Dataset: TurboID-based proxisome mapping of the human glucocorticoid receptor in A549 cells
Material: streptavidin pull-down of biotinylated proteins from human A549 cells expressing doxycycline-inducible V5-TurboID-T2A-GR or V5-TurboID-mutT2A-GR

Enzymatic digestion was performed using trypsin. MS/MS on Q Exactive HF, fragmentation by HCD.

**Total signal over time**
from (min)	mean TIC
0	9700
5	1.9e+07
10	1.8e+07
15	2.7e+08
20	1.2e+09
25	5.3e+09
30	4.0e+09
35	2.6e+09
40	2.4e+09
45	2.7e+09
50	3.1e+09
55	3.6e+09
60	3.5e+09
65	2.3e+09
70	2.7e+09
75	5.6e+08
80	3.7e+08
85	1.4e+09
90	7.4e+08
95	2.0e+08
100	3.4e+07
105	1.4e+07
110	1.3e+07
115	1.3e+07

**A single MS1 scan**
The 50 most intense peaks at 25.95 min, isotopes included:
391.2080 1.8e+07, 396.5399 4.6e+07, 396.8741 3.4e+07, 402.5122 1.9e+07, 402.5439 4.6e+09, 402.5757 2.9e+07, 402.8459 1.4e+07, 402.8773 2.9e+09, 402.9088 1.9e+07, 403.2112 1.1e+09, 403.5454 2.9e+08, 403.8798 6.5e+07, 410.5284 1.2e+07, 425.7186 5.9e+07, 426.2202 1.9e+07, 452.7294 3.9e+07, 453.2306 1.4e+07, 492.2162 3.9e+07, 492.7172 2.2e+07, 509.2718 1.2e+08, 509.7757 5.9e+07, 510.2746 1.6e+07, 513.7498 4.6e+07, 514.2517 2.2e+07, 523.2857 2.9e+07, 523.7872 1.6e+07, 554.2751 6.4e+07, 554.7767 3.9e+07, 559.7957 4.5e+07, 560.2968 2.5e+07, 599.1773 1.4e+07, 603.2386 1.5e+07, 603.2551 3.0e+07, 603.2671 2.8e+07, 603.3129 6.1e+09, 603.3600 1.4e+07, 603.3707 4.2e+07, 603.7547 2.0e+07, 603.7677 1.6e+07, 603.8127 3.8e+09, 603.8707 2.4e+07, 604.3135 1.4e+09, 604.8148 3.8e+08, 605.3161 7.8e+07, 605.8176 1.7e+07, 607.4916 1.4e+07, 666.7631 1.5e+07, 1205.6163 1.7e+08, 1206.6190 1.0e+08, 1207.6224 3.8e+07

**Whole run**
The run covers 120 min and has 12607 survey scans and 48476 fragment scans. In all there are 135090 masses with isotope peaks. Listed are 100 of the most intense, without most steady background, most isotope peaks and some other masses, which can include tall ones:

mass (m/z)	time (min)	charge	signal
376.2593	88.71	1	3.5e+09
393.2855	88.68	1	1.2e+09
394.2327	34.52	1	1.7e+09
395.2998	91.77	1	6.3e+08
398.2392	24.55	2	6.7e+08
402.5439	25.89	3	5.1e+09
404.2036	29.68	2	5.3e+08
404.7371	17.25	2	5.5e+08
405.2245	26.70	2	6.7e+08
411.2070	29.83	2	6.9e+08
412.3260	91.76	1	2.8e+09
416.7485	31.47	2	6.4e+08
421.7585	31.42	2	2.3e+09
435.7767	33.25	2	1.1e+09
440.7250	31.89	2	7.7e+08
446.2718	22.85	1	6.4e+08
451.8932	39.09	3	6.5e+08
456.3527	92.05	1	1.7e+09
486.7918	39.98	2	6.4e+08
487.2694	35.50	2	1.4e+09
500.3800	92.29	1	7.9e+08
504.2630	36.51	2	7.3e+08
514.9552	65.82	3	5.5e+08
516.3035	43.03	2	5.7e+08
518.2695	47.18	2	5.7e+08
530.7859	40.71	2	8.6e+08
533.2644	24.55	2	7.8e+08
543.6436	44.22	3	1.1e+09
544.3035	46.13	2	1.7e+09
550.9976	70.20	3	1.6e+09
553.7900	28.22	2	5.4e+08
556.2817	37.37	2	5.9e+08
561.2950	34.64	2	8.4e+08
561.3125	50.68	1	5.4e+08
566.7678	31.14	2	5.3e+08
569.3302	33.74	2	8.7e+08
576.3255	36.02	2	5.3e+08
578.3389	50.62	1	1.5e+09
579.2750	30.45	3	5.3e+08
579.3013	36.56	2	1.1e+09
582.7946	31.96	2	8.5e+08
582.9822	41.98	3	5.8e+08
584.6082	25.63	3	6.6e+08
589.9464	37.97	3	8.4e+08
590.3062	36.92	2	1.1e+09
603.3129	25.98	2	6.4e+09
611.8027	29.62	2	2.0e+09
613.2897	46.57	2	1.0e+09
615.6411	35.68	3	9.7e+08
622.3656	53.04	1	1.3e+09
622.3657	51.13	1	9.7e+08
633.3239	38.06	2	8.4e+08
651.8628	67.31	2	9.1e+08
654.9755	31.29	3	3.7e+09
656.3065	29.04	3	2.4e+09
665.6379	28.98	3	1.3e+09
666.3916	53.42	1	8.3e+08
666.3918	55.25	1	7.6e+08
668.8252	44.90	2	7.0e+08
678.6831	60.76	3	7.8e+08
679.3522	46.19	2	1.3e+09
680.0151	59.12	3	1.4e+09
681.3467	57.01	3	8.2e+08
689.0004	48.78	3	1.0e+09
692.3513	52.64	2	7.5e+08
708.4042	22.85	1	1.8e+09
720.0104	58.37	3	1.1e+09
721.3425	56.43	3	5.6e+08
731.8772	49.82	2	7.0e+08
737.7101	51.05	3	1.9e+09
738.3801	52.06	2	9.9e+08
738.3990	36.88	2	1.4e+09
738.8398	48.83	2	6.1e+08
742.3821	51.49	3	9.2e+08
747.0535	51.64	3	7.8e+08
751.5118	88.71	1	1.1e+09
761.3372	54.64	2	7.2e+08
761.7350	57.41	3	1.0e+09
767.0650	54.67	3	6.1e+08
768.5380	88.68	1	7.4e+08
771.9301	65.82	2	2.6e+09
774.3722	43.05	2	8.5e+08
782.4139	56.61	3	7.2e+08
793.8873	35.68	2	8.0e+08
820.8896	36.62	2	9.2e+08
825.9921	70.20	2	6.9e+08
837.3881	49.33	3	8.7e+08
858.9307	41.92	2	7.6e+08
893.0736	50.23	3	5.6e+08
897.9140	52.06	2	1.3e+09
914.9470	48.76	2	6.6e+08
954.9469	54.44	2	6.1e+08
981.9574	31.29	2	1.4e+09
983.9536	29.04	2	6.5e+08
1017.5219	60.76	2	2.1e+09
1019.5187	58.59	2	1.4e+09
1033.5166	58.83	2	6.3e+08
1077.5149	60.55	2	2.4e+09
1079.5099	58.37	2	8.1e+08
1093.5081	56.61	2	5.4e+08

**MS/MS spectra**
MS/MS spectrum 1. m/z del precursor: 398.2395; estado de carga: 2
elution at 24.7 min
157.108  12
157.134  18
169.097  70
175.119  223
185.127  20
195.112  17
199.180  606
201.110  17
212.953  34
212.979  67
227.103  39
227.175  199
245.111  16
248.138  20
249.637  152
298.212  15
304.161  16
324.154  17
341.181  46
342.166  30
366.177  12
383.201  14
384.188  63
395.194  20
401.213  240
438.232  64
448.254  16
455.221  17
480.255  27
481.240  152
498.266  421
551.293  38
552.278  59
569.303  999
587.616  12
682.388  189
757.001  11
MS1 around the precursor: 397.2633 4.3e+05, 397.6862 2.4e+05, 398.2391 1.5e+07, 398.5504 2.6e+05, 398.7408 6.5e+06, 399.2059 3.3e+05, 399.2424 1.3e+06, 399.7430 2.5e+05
Peak assignments: 175.12 is y1; 304.16 is y2; 401.21 is y3; 498.27 is y4; 249.64 is y4 2+; 569.30 is y5; 682.39 is y6; 227.18 is b2; 298.21 is b3; 157.11 is y1-H2O; 383.20 is y3-H2O; 384.19 is y3-NH3; 480.26 is y4-H2O; 481.24 is y4-NH3; 551.29 is y5-H2O; 552.28 is y5-NH3; 199.18 is a2; 157.13 is int. IA-CO; 169.10 is int. AP; 185.13 is int. IA; 195.11 is int. PP; 227.10 is int. PE; 324.15 is int. PPE; 395.19 is int. APPE
Suggested sequence: IIAPPER (prob. 99%)
From: Actin, cytoplasmic 2 (ACTG1, P63261) (or a close relative)

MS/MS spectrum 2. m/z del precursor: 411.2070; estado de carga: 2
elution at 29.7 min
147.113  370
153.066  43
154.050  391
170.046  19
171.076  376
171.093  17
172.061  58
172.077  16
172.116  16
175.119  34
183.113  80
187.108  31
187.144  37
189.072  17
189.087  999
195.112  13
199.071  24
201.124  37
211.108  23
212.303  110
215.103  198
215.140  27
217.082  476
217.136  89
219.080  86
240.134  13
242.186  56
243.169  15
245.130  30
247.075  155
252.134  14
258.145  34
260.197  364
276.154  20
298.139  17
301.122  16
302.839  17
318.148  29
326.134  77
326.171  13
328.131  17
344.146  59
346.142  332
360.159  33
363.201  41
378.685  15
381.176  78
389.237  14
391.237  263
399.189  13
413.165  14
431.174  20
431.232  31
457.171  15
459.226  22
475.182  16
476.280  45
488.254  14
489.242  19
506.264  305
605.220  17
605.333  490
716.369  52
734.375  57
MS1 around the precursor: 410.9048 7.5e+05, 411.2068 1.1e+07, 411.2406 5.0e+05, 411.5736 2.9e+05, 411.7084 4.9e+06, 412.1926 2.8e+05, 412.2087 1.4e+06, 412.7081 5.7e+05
Peak assignments: 147.11 is y1; 260.20 is y2; 391.24 is y3; 506.26 is y4; 605.33 is y5; 734.38 is y6; 217.08 is b2; 431.17 is b4; 242.19 is y2-H2O; 243.17 is y2-NH3; 488.25 is y4-H2O; 489.24 is y4-NH3; 716.37 is y6-H2O; 199.07 is b2-H2O; 298.14 is b3-H2O; 413.17 is b4-H2O; 189.09 is a2; 187.11 is int. VD-CO; 215.10 is int. VD; 217.14 is int. ML-CO; 219.08 is int. DM-CO; 245.13 is int. ML; 247.08 is int. DM; 326.13 is int. EVD-H2O; 344.15 is int. EVD; 346.14 is int. VDM; 360.16 is int. DML; 459.23 is int. VDML; 475.18 is int. EVDM
Suggested sequence: SEVDMLK (prob. 99%)
From: Annexin A2 (ANXA2, P07355) (or a close relative)

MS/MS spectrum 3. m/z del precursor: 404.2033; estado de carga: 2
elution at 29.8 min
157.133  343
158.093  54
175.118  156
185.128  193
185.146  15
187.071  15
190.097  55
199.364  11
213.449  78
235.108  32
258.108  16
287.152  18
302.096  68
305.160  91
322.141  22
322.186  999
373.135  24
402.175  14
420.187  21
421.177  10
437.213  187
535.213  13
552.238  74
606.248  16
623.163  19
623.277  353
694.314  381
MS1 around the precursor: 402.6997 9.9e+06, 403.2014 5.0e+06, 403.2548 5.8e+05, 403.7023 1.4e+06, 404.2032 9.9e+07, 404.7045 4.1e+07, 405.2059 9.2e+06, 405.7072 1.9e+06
Peak assignments: 175.12 is y1; 322.19 is y2; 437.21 is y3; 552.24 is y4; 623.28 is y5; 694.31 is y6; 185.13 is b2; 158.09 is y1-NH3; 305.16 is y2-NH3; 420.19 is y3-NH3; 535.21 is y4-NH3; 606.25 is y5-NH3; 157.13 is a2; 187.07 is int. AD; 258.11 is int. AAD; 302.10 is int. ADD; 373.14 is int. AADD
Suggested sequence: LAADDFR (prob. 99%)
From: Keratin, type I cytoskeletal 10 (KRT10, P13645) (or a close relative), a common contaminant

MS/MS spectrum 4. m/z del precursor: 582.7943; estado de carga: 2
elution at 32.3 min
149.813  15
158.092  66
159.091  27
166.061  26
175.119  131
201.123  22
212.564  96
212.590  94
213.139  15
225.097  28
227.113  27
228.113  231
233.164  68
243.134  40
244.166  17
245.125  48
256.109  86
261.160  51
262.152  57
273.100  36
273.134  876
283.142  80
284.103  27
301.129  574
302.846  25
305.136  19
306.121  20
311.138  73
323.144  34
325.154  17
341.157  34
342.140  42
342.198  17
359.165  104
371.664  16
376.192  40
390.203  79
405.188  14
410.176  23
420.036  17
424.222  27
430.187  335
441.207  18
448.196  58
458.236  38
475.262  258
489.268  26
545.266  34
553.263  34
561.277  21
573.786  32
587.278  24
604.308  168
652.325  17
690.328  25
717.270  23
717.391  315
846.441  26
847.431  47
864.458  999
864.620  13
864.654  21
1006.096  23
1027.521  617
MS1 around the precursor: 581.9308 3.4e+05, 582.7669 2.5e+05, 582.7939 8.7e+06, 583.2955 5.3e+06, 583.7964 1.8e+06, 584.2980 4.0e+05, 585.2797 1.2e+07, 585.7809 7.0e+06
Peak assignments: 175.12 is y1; 262.15 is y2; 376.19 is y3; 475.26 is y4; 604.31 is y5; 717.39 is y6; 864.46 is y7; 1027.52 is y8; 301.13 is b2; 448.20 is b3; 561.28 is b4; 690.33 is b5; 158.09 is y1-NH3; 245.13 is y2-NH3; 359.17 is y3-NH3; 458.24 is y4-NH3; 587.28 is y5-NH3; 846.44 is y7-H2O; 847.43 is y7-NH3; 424.22 is y7-NH3 2+; 430.19 is b3-H2O; 273.13 is a2; 573.79 is prec-H2O 2+; 233.16 is int. FI-CO; 243.13 is int. IE; 261.16 is int. FI; 283.14 is int. YF-CO; 311.14 is int. YF; 390.20 is int. FIE; 489.27 is int. FIEV; 553.26 is int. YFIE
Suggested sequence: HYFIEVNSR (prob. 99%)
From: Pyruvate carboxylase, mitochondrial (PC, P11498)

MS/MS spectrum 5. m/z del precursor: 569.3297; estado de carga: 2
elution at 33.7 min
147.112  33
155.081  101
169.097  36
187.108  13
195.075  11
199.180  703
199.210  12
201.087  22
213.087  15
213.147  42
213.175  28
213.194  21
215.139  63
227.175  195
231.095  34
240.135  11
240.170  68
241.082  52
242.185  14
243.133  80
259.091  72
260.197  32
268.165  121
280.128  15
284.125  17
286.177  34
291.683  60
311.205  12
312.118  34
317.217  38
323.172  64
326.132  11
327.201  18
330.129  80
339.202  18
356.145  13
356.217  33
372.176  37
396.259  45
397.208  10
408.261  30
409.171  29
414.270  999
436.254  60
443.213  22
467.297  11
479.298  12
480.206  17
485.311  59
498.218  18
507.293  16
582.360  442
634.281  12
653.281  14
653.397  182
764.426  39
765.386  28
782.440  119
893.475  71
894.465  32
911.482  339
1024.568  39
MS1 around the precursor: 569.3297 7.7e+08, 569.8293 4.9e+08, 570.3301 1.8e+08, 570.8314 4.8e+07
Peak assignments: 147.11 is y1; 260.20 is y2; 317.22 is y3; 414.27 is y4; 485.31 is y5; 582.36 is y6; 291.68 is y6 2+; 653.40 is y7; 327.20 is y7 2+; 782.44 is y8; 911.48 is y9; 1024.57 is y10; 227.18 is b2; 356.22 is b3; 242.19 is y2-H2O; 396.26 is y4-H2O; 764.43 is y8-H2O; 893.48 is y9-H2O; 199.18 is a2; 155.08 is int. PG; 169.10 is int. AP; 201.09 is int. EA; 215.14 is int. IE-CO; 231.10 is int. EE-CO; 240.14 is int. APA; 241.08 is int. EE-H2O; 243.13 is int. IE; 259.09 is int. EE; 268.17 is int. PGI; 312.12 is int. EEA-H2O; 323.17 is int. PAPG; 330.13 is int. EEA; 339.20 is int. APGI; 372.18 is int. IEE; 436.25 is int. PAPGI; 443.21 is int. IEEA
Suggested sequence: IIEEAPAPGIK (prob. 99%)
From: Methylcrotonoyl-CoA carboxylase subunit alpha, mitochondrial (MCCC1, Q96RQ3)

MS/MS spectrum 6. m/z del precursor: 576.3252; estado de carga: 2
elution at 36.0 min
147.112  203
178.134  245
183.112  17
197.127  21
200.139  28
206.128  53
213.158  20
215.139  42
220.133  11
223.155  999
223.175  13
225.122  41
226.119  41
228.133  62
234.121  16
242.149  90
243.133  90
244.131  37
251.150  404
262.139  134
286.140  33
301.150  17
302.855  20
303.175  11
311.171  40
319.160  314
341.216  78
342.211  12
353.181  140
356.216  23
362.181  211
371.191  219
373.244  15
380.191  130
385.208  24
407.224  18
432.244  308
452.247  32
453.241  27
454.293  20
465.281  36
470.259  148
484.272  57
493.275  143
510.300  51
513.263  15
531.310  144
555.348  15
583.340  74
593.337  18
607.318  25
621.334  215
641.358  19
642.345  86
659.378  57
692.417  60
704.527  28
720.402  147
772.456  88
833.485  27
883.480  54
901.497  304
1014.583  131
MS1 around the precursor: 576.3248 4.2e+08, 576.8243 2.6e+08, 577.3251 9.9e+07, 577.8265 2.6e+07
Peak assignments: 147.11 is y1; 262.14 is y2; 319.16 is y3; 432.24 is y4; 531.31 is y5; 659.38 is y6; 772.46 is y7; 901.50 is y8; 1014.58 is y9; 251.15 is b2; 380.19 is b3; 493.28 is b4; 621.33 is b5; 311.17 is b5 2+; 720.40 is b6; 833.49 is b7; 244.13 is y2-H2O; 301.15 is y3-H2O; 641.36 is y6-H2O; 642.35 is y6-NH3; 883.48 is y8-H2O; 362.18 is b3-H2O; 223.16 is a2; 465.28 is a4; 593.34 is a5; 200.14 is int. QV-CO; 213.16 is int. VL; 215.14 is int. IE-CO; 225.12 is int. IE-H2O; 228.13 is int. QV; 242.15 is int. IQ; 243.13 is int. IE; 286.14 is int. LGD; 341.22 is int. IQV; 353.18 is int. EIQ-H2O; 356.22 is int. IEI; 371.19 is int. EIQ; 385.21 is int. VLGD; 470.26 is int. EIQV; 484.27 is int. IEIQ
Suggested sequence: HIEIQVLGDK (prob. 99%)
From: Propionyl-CoA carboxylase alpha chain, mitochondrial (PCCA, P05165)

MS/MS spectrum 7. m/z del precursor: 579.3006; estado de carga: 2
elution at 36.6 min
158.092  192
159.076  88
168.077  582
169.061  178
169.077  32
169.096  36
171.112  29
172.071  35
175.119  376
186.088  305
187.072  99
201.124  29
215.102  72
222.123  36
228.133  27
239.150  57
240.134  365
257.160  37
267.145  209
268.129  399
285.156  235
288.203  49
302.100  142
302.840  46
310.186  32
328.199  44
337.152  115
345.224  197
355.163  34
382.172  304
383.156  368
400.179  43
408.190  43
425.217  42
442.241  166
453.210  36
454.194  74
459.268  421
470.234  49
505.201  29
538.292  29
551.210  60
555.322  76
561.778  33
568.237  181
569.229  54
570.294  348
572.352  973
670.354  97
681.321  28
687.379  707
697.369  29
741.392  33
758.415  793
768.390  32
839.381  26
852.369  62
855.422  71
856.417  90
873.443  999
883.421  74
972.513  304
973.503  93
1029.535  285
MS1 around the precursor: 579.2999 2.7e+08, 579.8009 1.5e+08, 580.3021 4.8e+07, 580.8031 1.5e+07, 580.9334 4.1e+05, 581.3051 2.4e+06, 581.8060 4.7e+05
Peak assignments: 175.12 is y1; 288.20 is y2; 345.22 is y3; 459.27 is y4; 572.35 is y5; 687.38 is y6; 758.42 is y7; 873.44 is y8; 972.51 is y9; 1029.54 is y10; 186.09 is b2; 285.16 is b3; 400.18 is b4; 328.20 is y3-NH3; 442.24 is y4-NH3; 555.32 is y5-NH3; 670.35 is y6-NH3; 741.39 is y7-NH3; 856.42 is y8-NH3; 168.08 is b2-H2O; 169.06 is b2-NH3; 267.15 is b3-H2O; 268.13 is b3-NH3; 382.17 is b4-H2O; 383.16 is b4-NH3; 453.21 is b5-H2O; 454.19 is b5-NH3; 568.24 is b6-H2O; 681.32 is b7-H2O; 158.09 is a2; 257.16 is a3; 570.29 is prec-H2O 2+; 159.08 is int. DA-CO; 171.11 is int. GL; 172.07 is int. NG; 187.07 is int. DA; 215.10 is int. VD; 228.13 is int. IN; 302.10 is int. DAD
Suggested sequence: QGVDADINGLR (prob. 99%)
From: Keratin, type I cytoskeletal 9 (KRT9, P35527) (or a close relative), a common contaminant

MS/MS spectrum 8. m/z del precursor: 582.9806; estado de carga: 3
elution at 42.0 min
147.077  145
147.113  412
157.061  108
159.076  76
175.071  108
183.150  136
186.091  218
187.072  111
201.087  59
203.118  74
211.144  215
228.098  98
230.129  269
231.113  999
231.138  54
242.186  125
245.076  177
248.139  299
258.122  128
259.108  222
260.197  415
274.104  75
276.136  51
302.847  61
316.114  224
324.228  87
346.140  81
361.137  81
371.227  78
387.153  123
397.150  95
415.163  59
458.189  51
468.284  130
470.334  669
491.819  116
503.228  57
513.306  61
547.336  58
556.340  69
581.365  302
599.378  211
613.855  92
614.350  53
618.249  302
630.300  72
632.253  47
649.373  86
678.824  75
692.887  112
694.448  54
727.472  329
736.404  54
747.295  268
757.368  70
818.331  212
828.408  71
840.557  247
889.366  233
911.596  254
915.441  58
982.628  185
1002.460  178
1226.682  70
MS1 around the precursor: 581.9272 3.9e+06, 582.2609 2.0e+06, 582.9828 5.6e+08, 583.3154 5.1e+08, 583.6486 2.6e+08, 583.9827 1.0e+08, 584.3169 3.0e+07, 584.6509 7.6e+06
Peak assignments: 147.11 is y1; 260.20 is y2; 470.33 is y4; 599.38 is y5; 727.47 is y6; 840.56 is y7; 911.60 is y8; 982.63 is y9; 491.82 is y9 2+; 556.34 is y10 2+; 613.86 is y11 2+; 649.37 is y12 2+; 692.89 is y13 2+; 736.40 is y14 2+; 276.14 is b2; 242.19 is y2-H2O; 581.37 is y5-H2O; 547.34 is y10-H2O 2+; 258.12 is b2-H2O; 259.11 is b2-NH3; 346.14 is b3-NH3; 503.23 is b5-H2O; 618.25 is b6-H2O; 747.30 is b7-H2O; 818.33 is b8-H2O; 889.37 is b9-H2O; 1002.46 is b10-H2O; 630.30 is b12-H2O 2+; 678.82 is b13-H2O 2+; 248.14 is a2; 147.08 is int. SS-CO; 157.06 is int. SS-H2O; 159.08 is int. SA; 175.07 is int. SS; 183.15 is int. PI-CO; 187.07 is int. AD; 201.09 is int. EA; 211.14 is int. PI; 245.08 is int. DE; 274.10 is int. SAD; 316.11 is int. ADE; 324.23 is int. PII; 361.14 is int. SSAD; 371.23 is int. LKE; 387.15 is int. ADEA; 468.28 is int. LKEP
Suggested sequence: QFSSADEAALKEPIIK (prob. 99%)
From: Methylcrotonoyl-CoA carboxylase beta chain, mitochondrial (MCCC2, Q9HCC0)

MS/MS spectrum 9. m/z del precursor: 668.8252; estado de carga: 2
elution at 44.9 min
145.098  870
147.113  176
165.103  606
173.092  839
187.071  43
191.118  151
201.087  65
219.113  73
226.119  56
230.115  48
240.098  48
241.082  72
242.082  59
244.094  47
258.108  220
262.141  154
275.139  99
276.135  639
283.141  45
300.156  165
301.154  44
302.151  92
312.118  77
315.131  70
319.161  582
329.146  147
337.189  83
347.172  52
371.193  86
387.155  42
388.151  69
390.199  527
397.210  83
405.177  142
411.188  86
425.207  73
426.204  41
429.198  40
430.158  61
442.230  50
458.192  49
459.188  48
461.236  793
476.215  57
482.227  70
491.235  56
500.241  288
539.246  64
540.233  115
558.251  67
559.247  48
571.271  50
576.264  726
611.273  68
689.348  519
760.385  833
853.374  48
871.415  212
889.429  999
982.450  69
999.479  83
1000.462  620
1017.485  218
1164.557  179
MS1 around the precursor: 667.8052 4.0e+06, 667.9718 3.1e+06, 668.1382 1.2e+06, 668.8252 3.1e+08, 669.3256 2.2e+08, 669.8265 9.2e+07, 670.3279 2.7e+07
Peak assignments: 147.11 is y1; 262.14 is y2; 319.16 is y3; 390.20 is y4; 461.24 is y5; 576.26 is y6; 689.35 is y7; 760.39 is y8; 889.43 is y9; 1017.49 is y10; 1164.56 is y11; 173.09 is b2; 301.15 is y3-H2O; 558.25 is y6-H2O; 871.42 is y9-H2O; 999.48 is y10-H2O; 500.24 is y10-H2O 2+; 302.15 is b3-H2O; 559.25 is b5-H2O; 145.10 is a2; 187.07 is int. DA; 191.12 is int. AF-CO; 201.09 is int. EA; 219.11 is int. AF; 230.12 is int. QE-CO; 240.10 is int. QE-H2O; 244.09 is int. AGD; 258.11 is int. QE; 276.14 is int. FQ; 300.16 is int. ALD; 315.13 is int. DAAG; 329.15 is int. QEA; 347.17 is int. AFQ; 371.19 is int. ALDA; 405.18 is int. FQE; 429.20 is int. EALD; 442.23 is int. QEAL; 476.22 is int. AFQE
Suggested sequence: TAFQEALDAAGDK (prob. 99%)
From: Thioredoxin (TXN, P10599)

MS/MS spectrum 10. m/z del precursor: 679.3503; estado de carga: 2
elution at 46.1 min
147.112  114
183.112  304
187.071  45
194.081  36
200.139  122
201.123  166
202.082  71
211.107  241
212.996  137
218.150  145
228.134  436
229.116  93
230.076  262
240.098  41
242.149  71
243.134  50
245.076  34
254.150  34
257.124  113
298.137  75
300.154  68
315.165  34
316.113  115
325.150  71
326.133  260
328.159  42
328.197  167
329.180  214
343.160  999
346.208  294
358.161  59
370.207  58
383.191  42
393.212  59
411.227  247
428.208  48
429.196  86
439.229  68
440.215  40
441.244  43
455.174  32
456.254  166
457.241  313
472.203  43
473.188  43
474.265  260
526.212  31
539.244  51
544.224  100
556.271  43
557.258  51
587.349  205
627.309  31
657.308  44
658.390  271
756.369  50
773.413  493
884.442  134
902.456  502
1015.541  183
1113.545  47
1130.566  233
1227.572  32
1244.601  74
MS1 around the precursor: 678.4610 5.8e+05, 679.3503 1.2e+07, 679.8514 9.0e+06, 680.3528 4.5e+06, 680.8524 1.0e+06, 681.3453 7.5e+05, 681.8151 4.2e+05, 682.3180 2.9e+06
Peak assignments: 147.11 is y1; 218.15 is y2; 346.21 is y3; 474.27 is y4; 587.35 is y5; 658.39 is y6; 773.41 is y7; 902.46 is y8; 1015.54 is y9; 1130.57 is y10; 1244.60 is y11; 228.13 is b2; 343.16 is b3; 884.44 is b8; 201.12 is y2-NH3; 328.20 is y3-H2O; 329.18 is y3-NH3; 456.25 is y4-H2O; 457.24 is y4-NH3; 1113.55 is y10-NH3; 1227.57 is y11-NH3; 211.11 is b2-NH3; 325.15 is b3-H2O; 326.13 is b3-NH3; 200.14 is a2; 315.17 is a3; 187.07 is int. DA; 202.08 is int. ND-CO; 229.12 is int. DL; 230.08 is int. ND; 242.15 is int. LQ; 243.13 is int. LE; 245.08 is int. ED; 257.12 is int. QQ; 300.15 is int. DAL; 316.11 is int. EDA; 328.16 is int. QQA; 358.16 is int. DLE; 370.21 is int. LQQ; 429.20 is int. LEDA; 441.24 is int. ALQQ; 472.20 is int. NDLE; 473.19 is int. DLED
Suggested sequence: LNDLEDALQQAK (prob. 99%)
From: Keratin, type II cytoskeletal 1 (KRT1, P04264) (or a close relative), a common contaminant

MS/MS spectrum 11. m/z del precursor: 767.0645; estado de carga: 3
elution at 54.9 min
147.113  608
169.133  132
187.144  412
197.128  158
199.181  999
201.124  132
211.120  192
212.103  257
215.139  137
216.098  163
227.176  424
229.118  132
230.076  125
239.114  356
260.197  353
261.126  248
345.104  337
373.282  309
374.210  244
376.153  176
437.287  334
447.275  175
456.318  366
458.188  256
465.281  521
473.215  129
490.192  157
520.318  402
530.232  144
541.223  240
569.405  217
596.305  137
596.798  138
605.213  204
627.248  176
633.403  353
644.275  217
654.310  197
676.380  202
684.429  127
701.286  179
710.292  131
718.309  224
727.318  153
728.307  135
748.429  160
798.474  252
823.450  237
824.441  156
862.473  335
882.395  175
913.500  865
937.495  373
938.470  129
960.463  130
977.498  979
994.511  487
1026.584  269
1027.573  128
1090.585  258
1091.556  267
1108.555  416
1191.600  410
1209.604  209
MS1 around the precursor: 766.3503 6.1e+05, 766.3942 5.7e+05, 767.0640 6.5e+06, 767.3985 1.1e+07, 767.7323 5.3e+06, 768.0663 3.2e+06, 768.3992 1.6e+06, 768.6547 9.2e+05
Peak assignments: 147.11 is y1; 260.20 is y2; 373.28 is y3; 187.14 is y3 2+; 520.32 is y4; 633.40 is y5; 748.43 is y6; 862.47 is y7; 977.50 is y8; 1090.59 is y9; 227.18 is b2; 465.28 is b4; 676.38 is b6; 823.45 is b7; 937.50 is b8; 994.51 is b9; 1108.56 is b10; 1209.60 is b11; 456.32 is y4-CH4SO; 569.41 is y5-CH4SO; 684.43 is y6-CH4SO; 798.47 is y7-CH4SO; 913.50 is y8-CH4SO; 960.46 is y8-NH3; 1026.58 is y9-CH4SO; 447.28 is b4-H2O; 1191.60 is b11-H2O; 596.31 is b11-H2O 2+; 596.80 is b11-NH3 2+; 199.18 is a2; 437.29 is a4; 197.13 is int. IT-H2O; 201.12 is int. LD-CO; 211.12 is int. TH-CO; 212.10 is int. PN; 215.14 is int. IT; 216.10 is int. NT; 229.12 is int. LD; 230.08 is int. DN; 239.11 is int. TH; 261.13 is int. IM[Oxidation]; 345.10 is int. DND; 374.21 is int. IM[Oxidation]L; 376.15 is int. DIM[Oxidation]; 458.19 is int. LDND; 473.22 is int. PNFN
Suggested sequence: IITHPNFNGNTLDNDIM[Oxidation]LIK (prob. 99%)
From: Trypsin (P00761, Sus scrofa), a common contaminant

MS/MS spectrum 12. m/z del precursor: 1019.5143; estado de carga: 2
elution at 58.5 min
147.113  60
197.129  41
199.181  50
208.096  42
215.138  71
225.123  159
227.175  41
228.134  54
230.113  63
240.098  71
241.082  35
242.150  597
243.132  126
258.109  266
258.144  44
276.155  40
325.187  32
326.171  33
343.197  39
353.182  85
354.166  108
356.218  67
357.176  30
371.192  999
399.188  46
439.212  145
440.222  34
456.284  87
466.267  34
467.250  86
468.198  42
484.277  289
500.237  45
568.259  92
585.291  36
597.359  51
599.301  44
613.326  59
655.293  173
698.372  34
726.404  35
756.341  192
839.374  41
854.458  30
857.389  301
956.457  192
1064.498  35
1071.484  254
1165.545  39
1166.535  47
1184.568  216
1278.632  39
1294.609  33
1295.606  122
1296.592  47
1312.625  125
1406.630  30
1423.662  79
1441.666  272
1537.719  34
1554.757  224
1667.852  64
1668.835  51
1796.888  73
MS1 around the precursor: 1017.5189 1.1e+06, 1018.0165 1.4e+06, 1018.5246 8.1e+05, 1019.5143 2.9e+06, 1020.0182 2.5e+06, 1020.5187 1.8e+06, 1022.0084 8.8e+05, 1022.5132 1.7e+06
Peak assignments: 147.11 is y1; 276.16 is y2; 568.26 is y4; 655.29 is y5; 756.34 is y6; 857.39 is y7; 956.46 is y8; 1071.48 is y9; 1184.57 is y10; 1312.63 is y11; 1441.67 is y12; 1554.76 is y13; 1667.85 is y14; 1796.89 is y15; 242.15 is b2; 371.19 is b3; 484.28 is b4; 597.36 is b5; 726.40 is b6; 854.46 is b7; 258.14 is y2-H2O; 839.37 is y7-H2O; 1294.61 is y11-H2O; 1295.61 is y11-NH3; 1423.66 is y12-H2O; 1537.72 is y13-NH3; 225.12 is b2-NH3; 353.18 is b3-H2O; 354.17 is b3-NH3; 466.27 is b4-H2O; 467.25 is b4-NH3; 343.20 is a3; 456.28 is a4; 199.18 is int. II-CO; 215.14 is int. EI-CO; 227.18 is int. II; 230.11 is int. QE-CO; 240.10 is int. QE-H2O; 243.13 is int. EI; 258.11 is int. QE; 356.22 is int. EII; 357.18 is int. QLD
Suggested sequence: IQEIIEQLDVTTSEYEK (prob. 99%)
From: 60 kDa heat shock protein, mitochondrial (HSPD1, P10809)

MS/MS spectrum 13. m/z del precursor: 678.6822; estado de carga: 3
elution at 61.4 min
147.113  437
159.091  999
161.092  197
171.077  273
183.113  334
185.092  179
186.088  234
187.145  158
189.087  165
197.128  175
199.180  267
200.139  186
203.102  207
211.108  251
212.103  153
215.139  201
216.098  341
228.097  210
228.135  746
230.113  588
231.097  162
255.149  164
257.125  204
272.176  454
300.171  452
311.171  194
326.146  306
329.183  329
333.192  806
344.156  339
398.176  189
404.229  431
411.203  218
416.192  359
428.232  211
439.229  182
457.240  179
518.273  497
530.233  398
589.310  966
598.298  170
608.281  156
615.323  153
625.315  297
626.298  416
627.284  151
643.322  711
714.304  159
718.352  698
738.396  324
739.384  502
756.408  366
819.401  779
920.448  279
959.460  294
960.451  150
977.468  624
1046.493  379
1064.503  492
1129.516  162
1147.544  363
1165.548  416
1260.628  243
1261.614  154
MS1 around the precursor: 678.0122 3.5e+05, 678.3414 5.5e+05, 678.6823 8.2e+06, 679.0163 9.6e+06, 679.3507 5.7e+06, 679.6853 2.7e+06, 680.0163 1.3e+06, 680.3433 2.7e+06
Peak assignments: 147.11 is y1; 333.19 is y2; 404.23 is y3; 518.27 is y4; 589.31 is y5; 718.35 is y6; 819.40 is y7; 920.45 is y8; 977.47 is y9; 1064.50 is y10; 1165.55 is y11; 228.14 is b2; 329.18 is b3; 457.24 is b4; 643.32 is b5; 756.41 is b6; 959.46 is y9-H2O; 960.45 is y9-NH3; 1046.49 is y10-H2O; 1147.54 is y11-H2O; 1260.63 is y12-H2O; 1261.61 is y12-NH3; 211.11 is b2-NH3; 311.17 is b3-H2O; 439.23 is b4-H2O; 625.32 is b5-H2O; 626.30 is b5-NH3; 738.40 is b6-H2O; 739.38 is b6-NH3; 200.14 is a2; 615.32 is a5; 161.09 is int. TS-CO; 171.08 is int. TS-H2O; 185.09 is int. TT-H2O; 186.09 is int. AN; 187.15 is int. LT-CO; 189.09 is int. TS; 197.13 is int. LT-H2O; 203.10 is int. TT; 212.10 is int. TQ-H2O; 215.14 is int. LT; 216.10 is int. NT; 230.11 is int. TQ; 231.10 is int. TE; 257.13 is int. ANA; 272.18 is int. WL-CO; 300.17 is int. WL; 326.15 is int. NTQ-H2O; 344.16 is int. NTQ; 416.19 is int. TQW; 428.23 is int. QWL; 530.23 is int. NTQW; 159.09 is immonium W
Suggested sequence: INTQWLLTSGTTEANAWK (prob. 99%)
From: Streptavidin (P22629, Streptomyces avidinii), a common contaminant

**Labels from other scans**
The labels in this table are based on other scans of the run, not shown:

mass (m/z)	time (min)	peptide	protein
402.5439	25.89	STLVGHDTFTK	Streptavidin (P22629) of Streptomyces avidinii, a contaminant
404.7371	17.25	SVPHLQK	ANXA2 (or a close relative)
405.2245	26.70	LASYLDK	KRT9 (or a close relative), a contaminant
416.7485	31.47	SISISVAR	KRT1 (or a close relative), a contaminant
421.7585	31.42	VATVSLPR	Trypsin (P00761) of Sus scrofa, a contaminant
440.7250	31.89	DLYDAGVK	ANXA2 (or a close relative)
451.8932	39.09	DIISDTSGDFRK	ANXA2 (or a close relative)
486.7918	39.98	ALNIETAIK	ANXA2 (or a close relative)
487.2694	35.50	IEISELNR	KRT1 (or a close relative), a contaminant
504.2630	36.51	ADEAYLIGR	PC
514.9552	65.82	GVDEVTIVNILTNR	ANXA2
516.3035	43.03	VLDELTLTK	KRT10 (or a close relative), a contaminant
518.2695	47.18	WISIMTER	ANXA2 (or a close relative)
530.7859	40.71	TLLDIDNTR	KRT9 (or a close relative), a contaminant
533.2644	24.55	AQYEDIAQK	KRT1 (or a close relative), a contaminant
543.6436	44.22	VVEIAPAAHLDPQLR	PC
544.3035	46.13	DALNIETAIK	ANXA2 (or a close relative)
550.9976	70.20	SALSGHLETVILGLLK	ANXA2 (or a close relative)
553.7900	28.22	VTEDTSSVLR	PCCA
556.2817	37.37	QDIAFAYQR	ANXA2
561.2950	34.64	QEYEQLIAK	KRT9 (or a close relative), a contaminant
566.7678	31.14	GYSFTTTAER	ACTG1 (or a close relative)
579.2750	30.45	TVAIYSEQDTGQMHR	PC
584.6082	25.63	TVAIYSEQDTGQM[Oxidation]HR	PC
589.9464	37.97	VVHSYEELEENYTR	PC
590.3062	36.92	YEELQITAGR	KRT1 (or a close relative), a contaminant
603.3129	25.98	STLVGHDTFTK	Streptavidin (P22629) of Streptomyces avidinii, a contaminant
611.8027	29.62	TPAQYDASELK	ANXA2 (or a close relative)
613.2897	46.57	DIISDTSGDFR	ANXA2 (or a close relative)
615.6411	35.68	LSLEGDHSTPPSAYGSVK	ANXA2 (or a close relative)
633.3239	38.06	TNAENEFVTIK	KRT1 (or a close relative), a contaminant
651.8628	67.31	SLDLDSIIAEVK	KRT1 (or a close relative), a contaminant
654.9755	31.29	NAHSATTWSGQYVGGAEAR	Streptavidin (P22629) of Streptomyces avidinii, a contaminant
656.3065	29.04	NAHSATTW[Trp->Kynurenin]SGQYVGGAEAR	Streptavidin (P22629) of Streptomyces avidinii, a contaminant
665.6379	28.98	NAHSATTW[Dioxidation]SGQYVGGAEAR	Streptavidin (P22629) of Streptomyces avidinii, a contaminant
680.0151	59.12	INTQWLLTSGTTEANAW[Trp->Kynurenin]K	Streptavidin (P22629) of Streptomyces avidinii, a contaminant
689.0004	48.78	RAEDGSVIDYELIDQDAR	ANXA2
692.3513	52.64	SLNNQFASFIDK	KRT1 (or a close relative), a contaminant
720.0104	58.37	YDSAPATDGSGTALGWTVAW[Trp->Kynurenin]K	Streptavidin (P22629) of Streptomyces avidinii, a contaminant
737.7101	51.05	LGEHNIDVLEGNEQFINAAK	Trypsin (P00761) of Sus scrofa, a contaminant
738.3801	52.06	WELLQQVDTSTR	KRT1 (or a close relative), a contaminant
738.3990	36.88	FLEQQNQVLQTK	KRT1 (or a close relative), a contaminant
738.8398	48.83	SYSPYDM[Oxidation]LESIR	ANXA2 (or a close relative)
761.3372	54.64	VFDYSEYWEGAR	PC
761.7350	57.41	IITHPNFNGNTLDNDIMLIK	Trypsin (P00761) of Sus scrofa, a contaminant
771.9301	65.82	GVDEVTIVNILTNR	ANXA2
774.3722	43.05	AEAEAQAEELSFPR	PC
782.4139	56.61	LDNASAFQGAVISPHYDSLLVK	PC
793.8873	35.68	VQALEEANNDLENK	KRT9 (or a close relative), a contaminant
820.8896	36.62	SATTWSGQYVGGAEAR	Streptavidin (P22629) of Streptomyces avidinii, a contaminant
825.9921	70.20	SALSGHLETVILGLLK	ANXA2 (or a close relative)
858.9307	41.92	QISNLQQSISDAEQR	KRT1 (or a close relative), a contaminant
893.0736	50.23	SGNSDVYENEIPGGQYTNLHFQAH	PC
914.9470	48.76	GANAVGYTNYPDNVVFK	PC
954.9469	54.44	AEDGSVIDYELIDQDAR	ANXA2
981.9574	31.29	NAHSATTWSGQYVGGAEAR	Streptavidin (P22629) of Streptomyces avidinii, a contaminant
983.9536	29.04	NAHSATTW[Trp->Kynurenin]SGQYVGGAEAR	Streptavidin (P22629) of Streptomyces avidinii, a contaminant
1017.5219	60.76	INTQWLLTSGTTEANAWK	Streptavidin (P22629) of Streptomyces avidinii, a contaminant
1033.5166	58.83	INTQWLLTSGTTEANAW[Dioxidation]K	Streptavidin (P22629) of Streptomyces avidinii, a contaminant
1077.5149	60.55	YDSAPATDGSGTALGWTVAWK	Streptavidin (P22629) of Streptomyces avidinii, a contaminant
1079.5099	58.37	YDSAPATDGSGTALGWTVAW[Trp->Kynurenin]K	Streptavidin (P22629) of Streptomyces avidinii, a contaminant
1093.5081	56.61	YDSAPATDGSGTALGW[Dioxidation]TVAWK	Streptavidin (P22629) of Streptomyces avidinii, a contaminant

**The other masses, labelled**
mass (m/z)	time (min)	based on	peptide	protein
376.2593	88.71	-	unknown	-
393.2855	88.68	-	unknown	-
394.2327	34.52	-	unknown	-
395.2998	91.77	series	likely a PEG-type polymer or detergent, one of a series 44.026 Da apart in neutral mass	-
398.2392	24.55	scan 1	IIAPPER	ACTG1 (or a close relative)
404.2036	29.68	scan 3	LAADDFR	KRT10 (or a close relative), a contaminant
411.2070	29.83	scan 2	SEVDMLK	ANXA2 (or a close relative)
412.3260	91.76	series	likely a PEG-type polymer or detergent, one of a series 44.026 Da apart in neutral mass	-
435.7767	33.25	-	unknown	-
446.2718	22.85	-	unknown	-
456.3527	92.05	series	likely a PEG-type polymer or detergent, one of a series 44.026 Da apart in neutral mass	-
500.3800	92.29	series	likely a PEG-type polymer or detergent, one of a series 44.026 Da apart in neutral mass	-
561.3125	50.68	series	likely a PEG-type polymer or detergent, one of a series 44.026 Da apart in neutral mass	-
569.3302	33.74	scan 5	IIEEAPAPGIK	MCCC1
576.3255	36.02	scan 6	HIEIQVLGDK	PCCA
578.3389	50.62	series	likely a PEG-type polymer or detergent, one of a series 44.026 Da apart in neutral mass	-
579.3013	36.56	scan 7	QGVDADINGLR	KRT9 (or a close relative), a contaminant
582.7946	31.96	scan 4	HYFIEVNSR	PC
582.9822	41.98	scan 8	QFSSADEAALKEPIIK	MCCC2
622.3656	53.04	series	likely a PEG-type polymer or detergent, one of a series 44.026 Da apart in neutral mass	-
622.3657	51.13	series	likely a PEG-type polymer or detergent, one of a series 44.026 Da apart in neutral mass	-
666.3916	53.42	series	likely a PEG-type polymer or detergent, one of a series 44.026 Da apart in neutral mass	-
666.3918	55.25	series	likely a PEG-type polymer or detergent, one of a series 44.026 Da apart in neutral mass	-
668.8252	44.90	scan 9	TAFQEALDAAGDK	TXN
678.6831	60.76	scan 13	INTQWLLTSGTTEANAWK	Streptavidin (P22629) of Streptomyces avidinii, a contaminant
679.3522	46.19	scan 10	LNDLEDALQQAK	KRT1 (or a close relative), a contaminant
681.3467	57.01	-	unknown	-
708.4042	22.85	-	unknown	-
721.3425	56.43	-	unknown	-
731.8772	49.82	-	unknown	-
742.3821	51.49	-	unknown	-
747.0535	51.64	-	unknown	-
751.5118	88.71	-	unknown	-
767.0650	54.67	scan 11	IITHPNFNGNTLDNDIM[Oxidation]LIK	Trypsin (P00761) of Sus scrofa, a contaminant
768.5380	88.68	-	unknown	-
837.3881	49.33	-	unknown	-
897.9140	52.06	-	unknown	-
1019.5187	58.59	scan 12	IQEIIEQLDVTTSEYEK	HSPD1

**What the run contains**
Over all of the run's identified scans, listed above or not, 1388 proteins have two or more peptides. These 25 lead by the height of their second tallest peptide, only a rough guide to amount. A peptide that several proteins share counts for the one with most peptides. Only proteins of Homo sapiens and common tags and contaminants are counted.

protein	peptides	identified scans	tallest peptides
Streptavidin (P22629, Streptomyces avidinii), a common contaminant	54	1849	6.4e+09 3.7e+09 2.4e+09
Annexin A2 (ANXA2, P07355)	66	306	2.6e+09 2.0e+09 2.0e+09
Trypsin (P00761, Sus scrofa), a common contaminant	25	76	2.3e+09 1.9e+09 1.0e+09
Keratin, type II cytoskeletal 1 (KRT1, P04264), a common contaminant	88	336	1.4e+09 1.4e+09 1.3e+09
Pyruvate carboxylase, mitochondrial (PC, P11498)	181	1049	1.1e+09 1.0e+09 8.5e+08
Keratin, type I cytoskeletal 9 (KRT9, P35527), a common contaminant	68	246	1.1e+09 8.6e+08 8.4e+08
Propionyl-CoA carboxylase alpha chain, mitochondrial (PCCA, P05165)	75	296	5.4e+08 5.3e+08 5.1e+08
Keratin, type I cytoskeletal 10 (KRT10, P13645), a common contaminant	55	195	5.7e+08 5.3e+08 5.1e+08
Propionyl-CoA carboxylase beta chain, mitochondrial (PCCB, P05166)	50	173	5.4e+08 5.3e+08 4.9e+08
Actin, cytoplasmic 2 (ACTG1, P63261)	42	117	6.7e+08 5.3e+08 4.8e+08
Methylcrotonoyl-CoA carboxylase subunit alpha, mitochondrial (MCCC1, Q96RQ3)	55	373	8.7e+08 4.9e+08 4.8e+08
Annexin A1 (ANXA1, P04083)	43	88	4.8e+08 4.2e+08 3.7e+08
Methylcrotonoyl-CoA carboxylase beta chain, mitochondrial (MCCC2, Q9HCC0)	69	237	5.8e+08 3.7e+08 3.5e+08
Thioredoxin (TXN, P10599)	7	14	7.0e+08 2.8e+08 1.2e+08
Peroxiredoxin-1 (PRDX1, Q06830)	18	45	2.9e+08 2.3e+08 2.2e+08
Acetyl-CoA carboxylase 1 (ACACA, Q13085)	168	460	2.4e+08 2.1e+08 2.1e+08
Keratin, type II cytoskeletal 2 epidermal (KRT2, P35908), a common contaminant	54	114	2.2e+08 2.1e+08 1.8e+08
Aldehyde dehydrogenase 1A1 (ALDH1A1, P00352)	28	80	2.3e+08 2.0e+08 1.8e+08
Keratin, type II cytoskeletal 8 (KRT8, P05787)	27	72	2.7e+08 2.0e+08 1.9e+08
Vimentin (VIM, P08670)	53	126	2.4e+08 1.9e+08 1.9e+08
Keratin, type I cytoskeletal 18 (KRT18, P05783)	37	94	2.3e+08 1.9e+08 1.7e+08
Peptidyl-prolyl cis-trans isomerase A (PPIA, P62937)	17	51	3.0e+08 1.9e+08 9.4e+07
Histone H4 (H4C1, P62805)	13	23	2.7e+08 1.6e+08 1.1e+08
Aldo-keto reductase family 1 member B10 (AKR1B10, O60218)	32	69	1.7e+08 1.4e+08 1.4e+08
Thioredoxin-dependent peroxide reductase, mitochondrial (PRDX3, P30048)	15	51	1.4e+08 1.4e+08 1.2e+08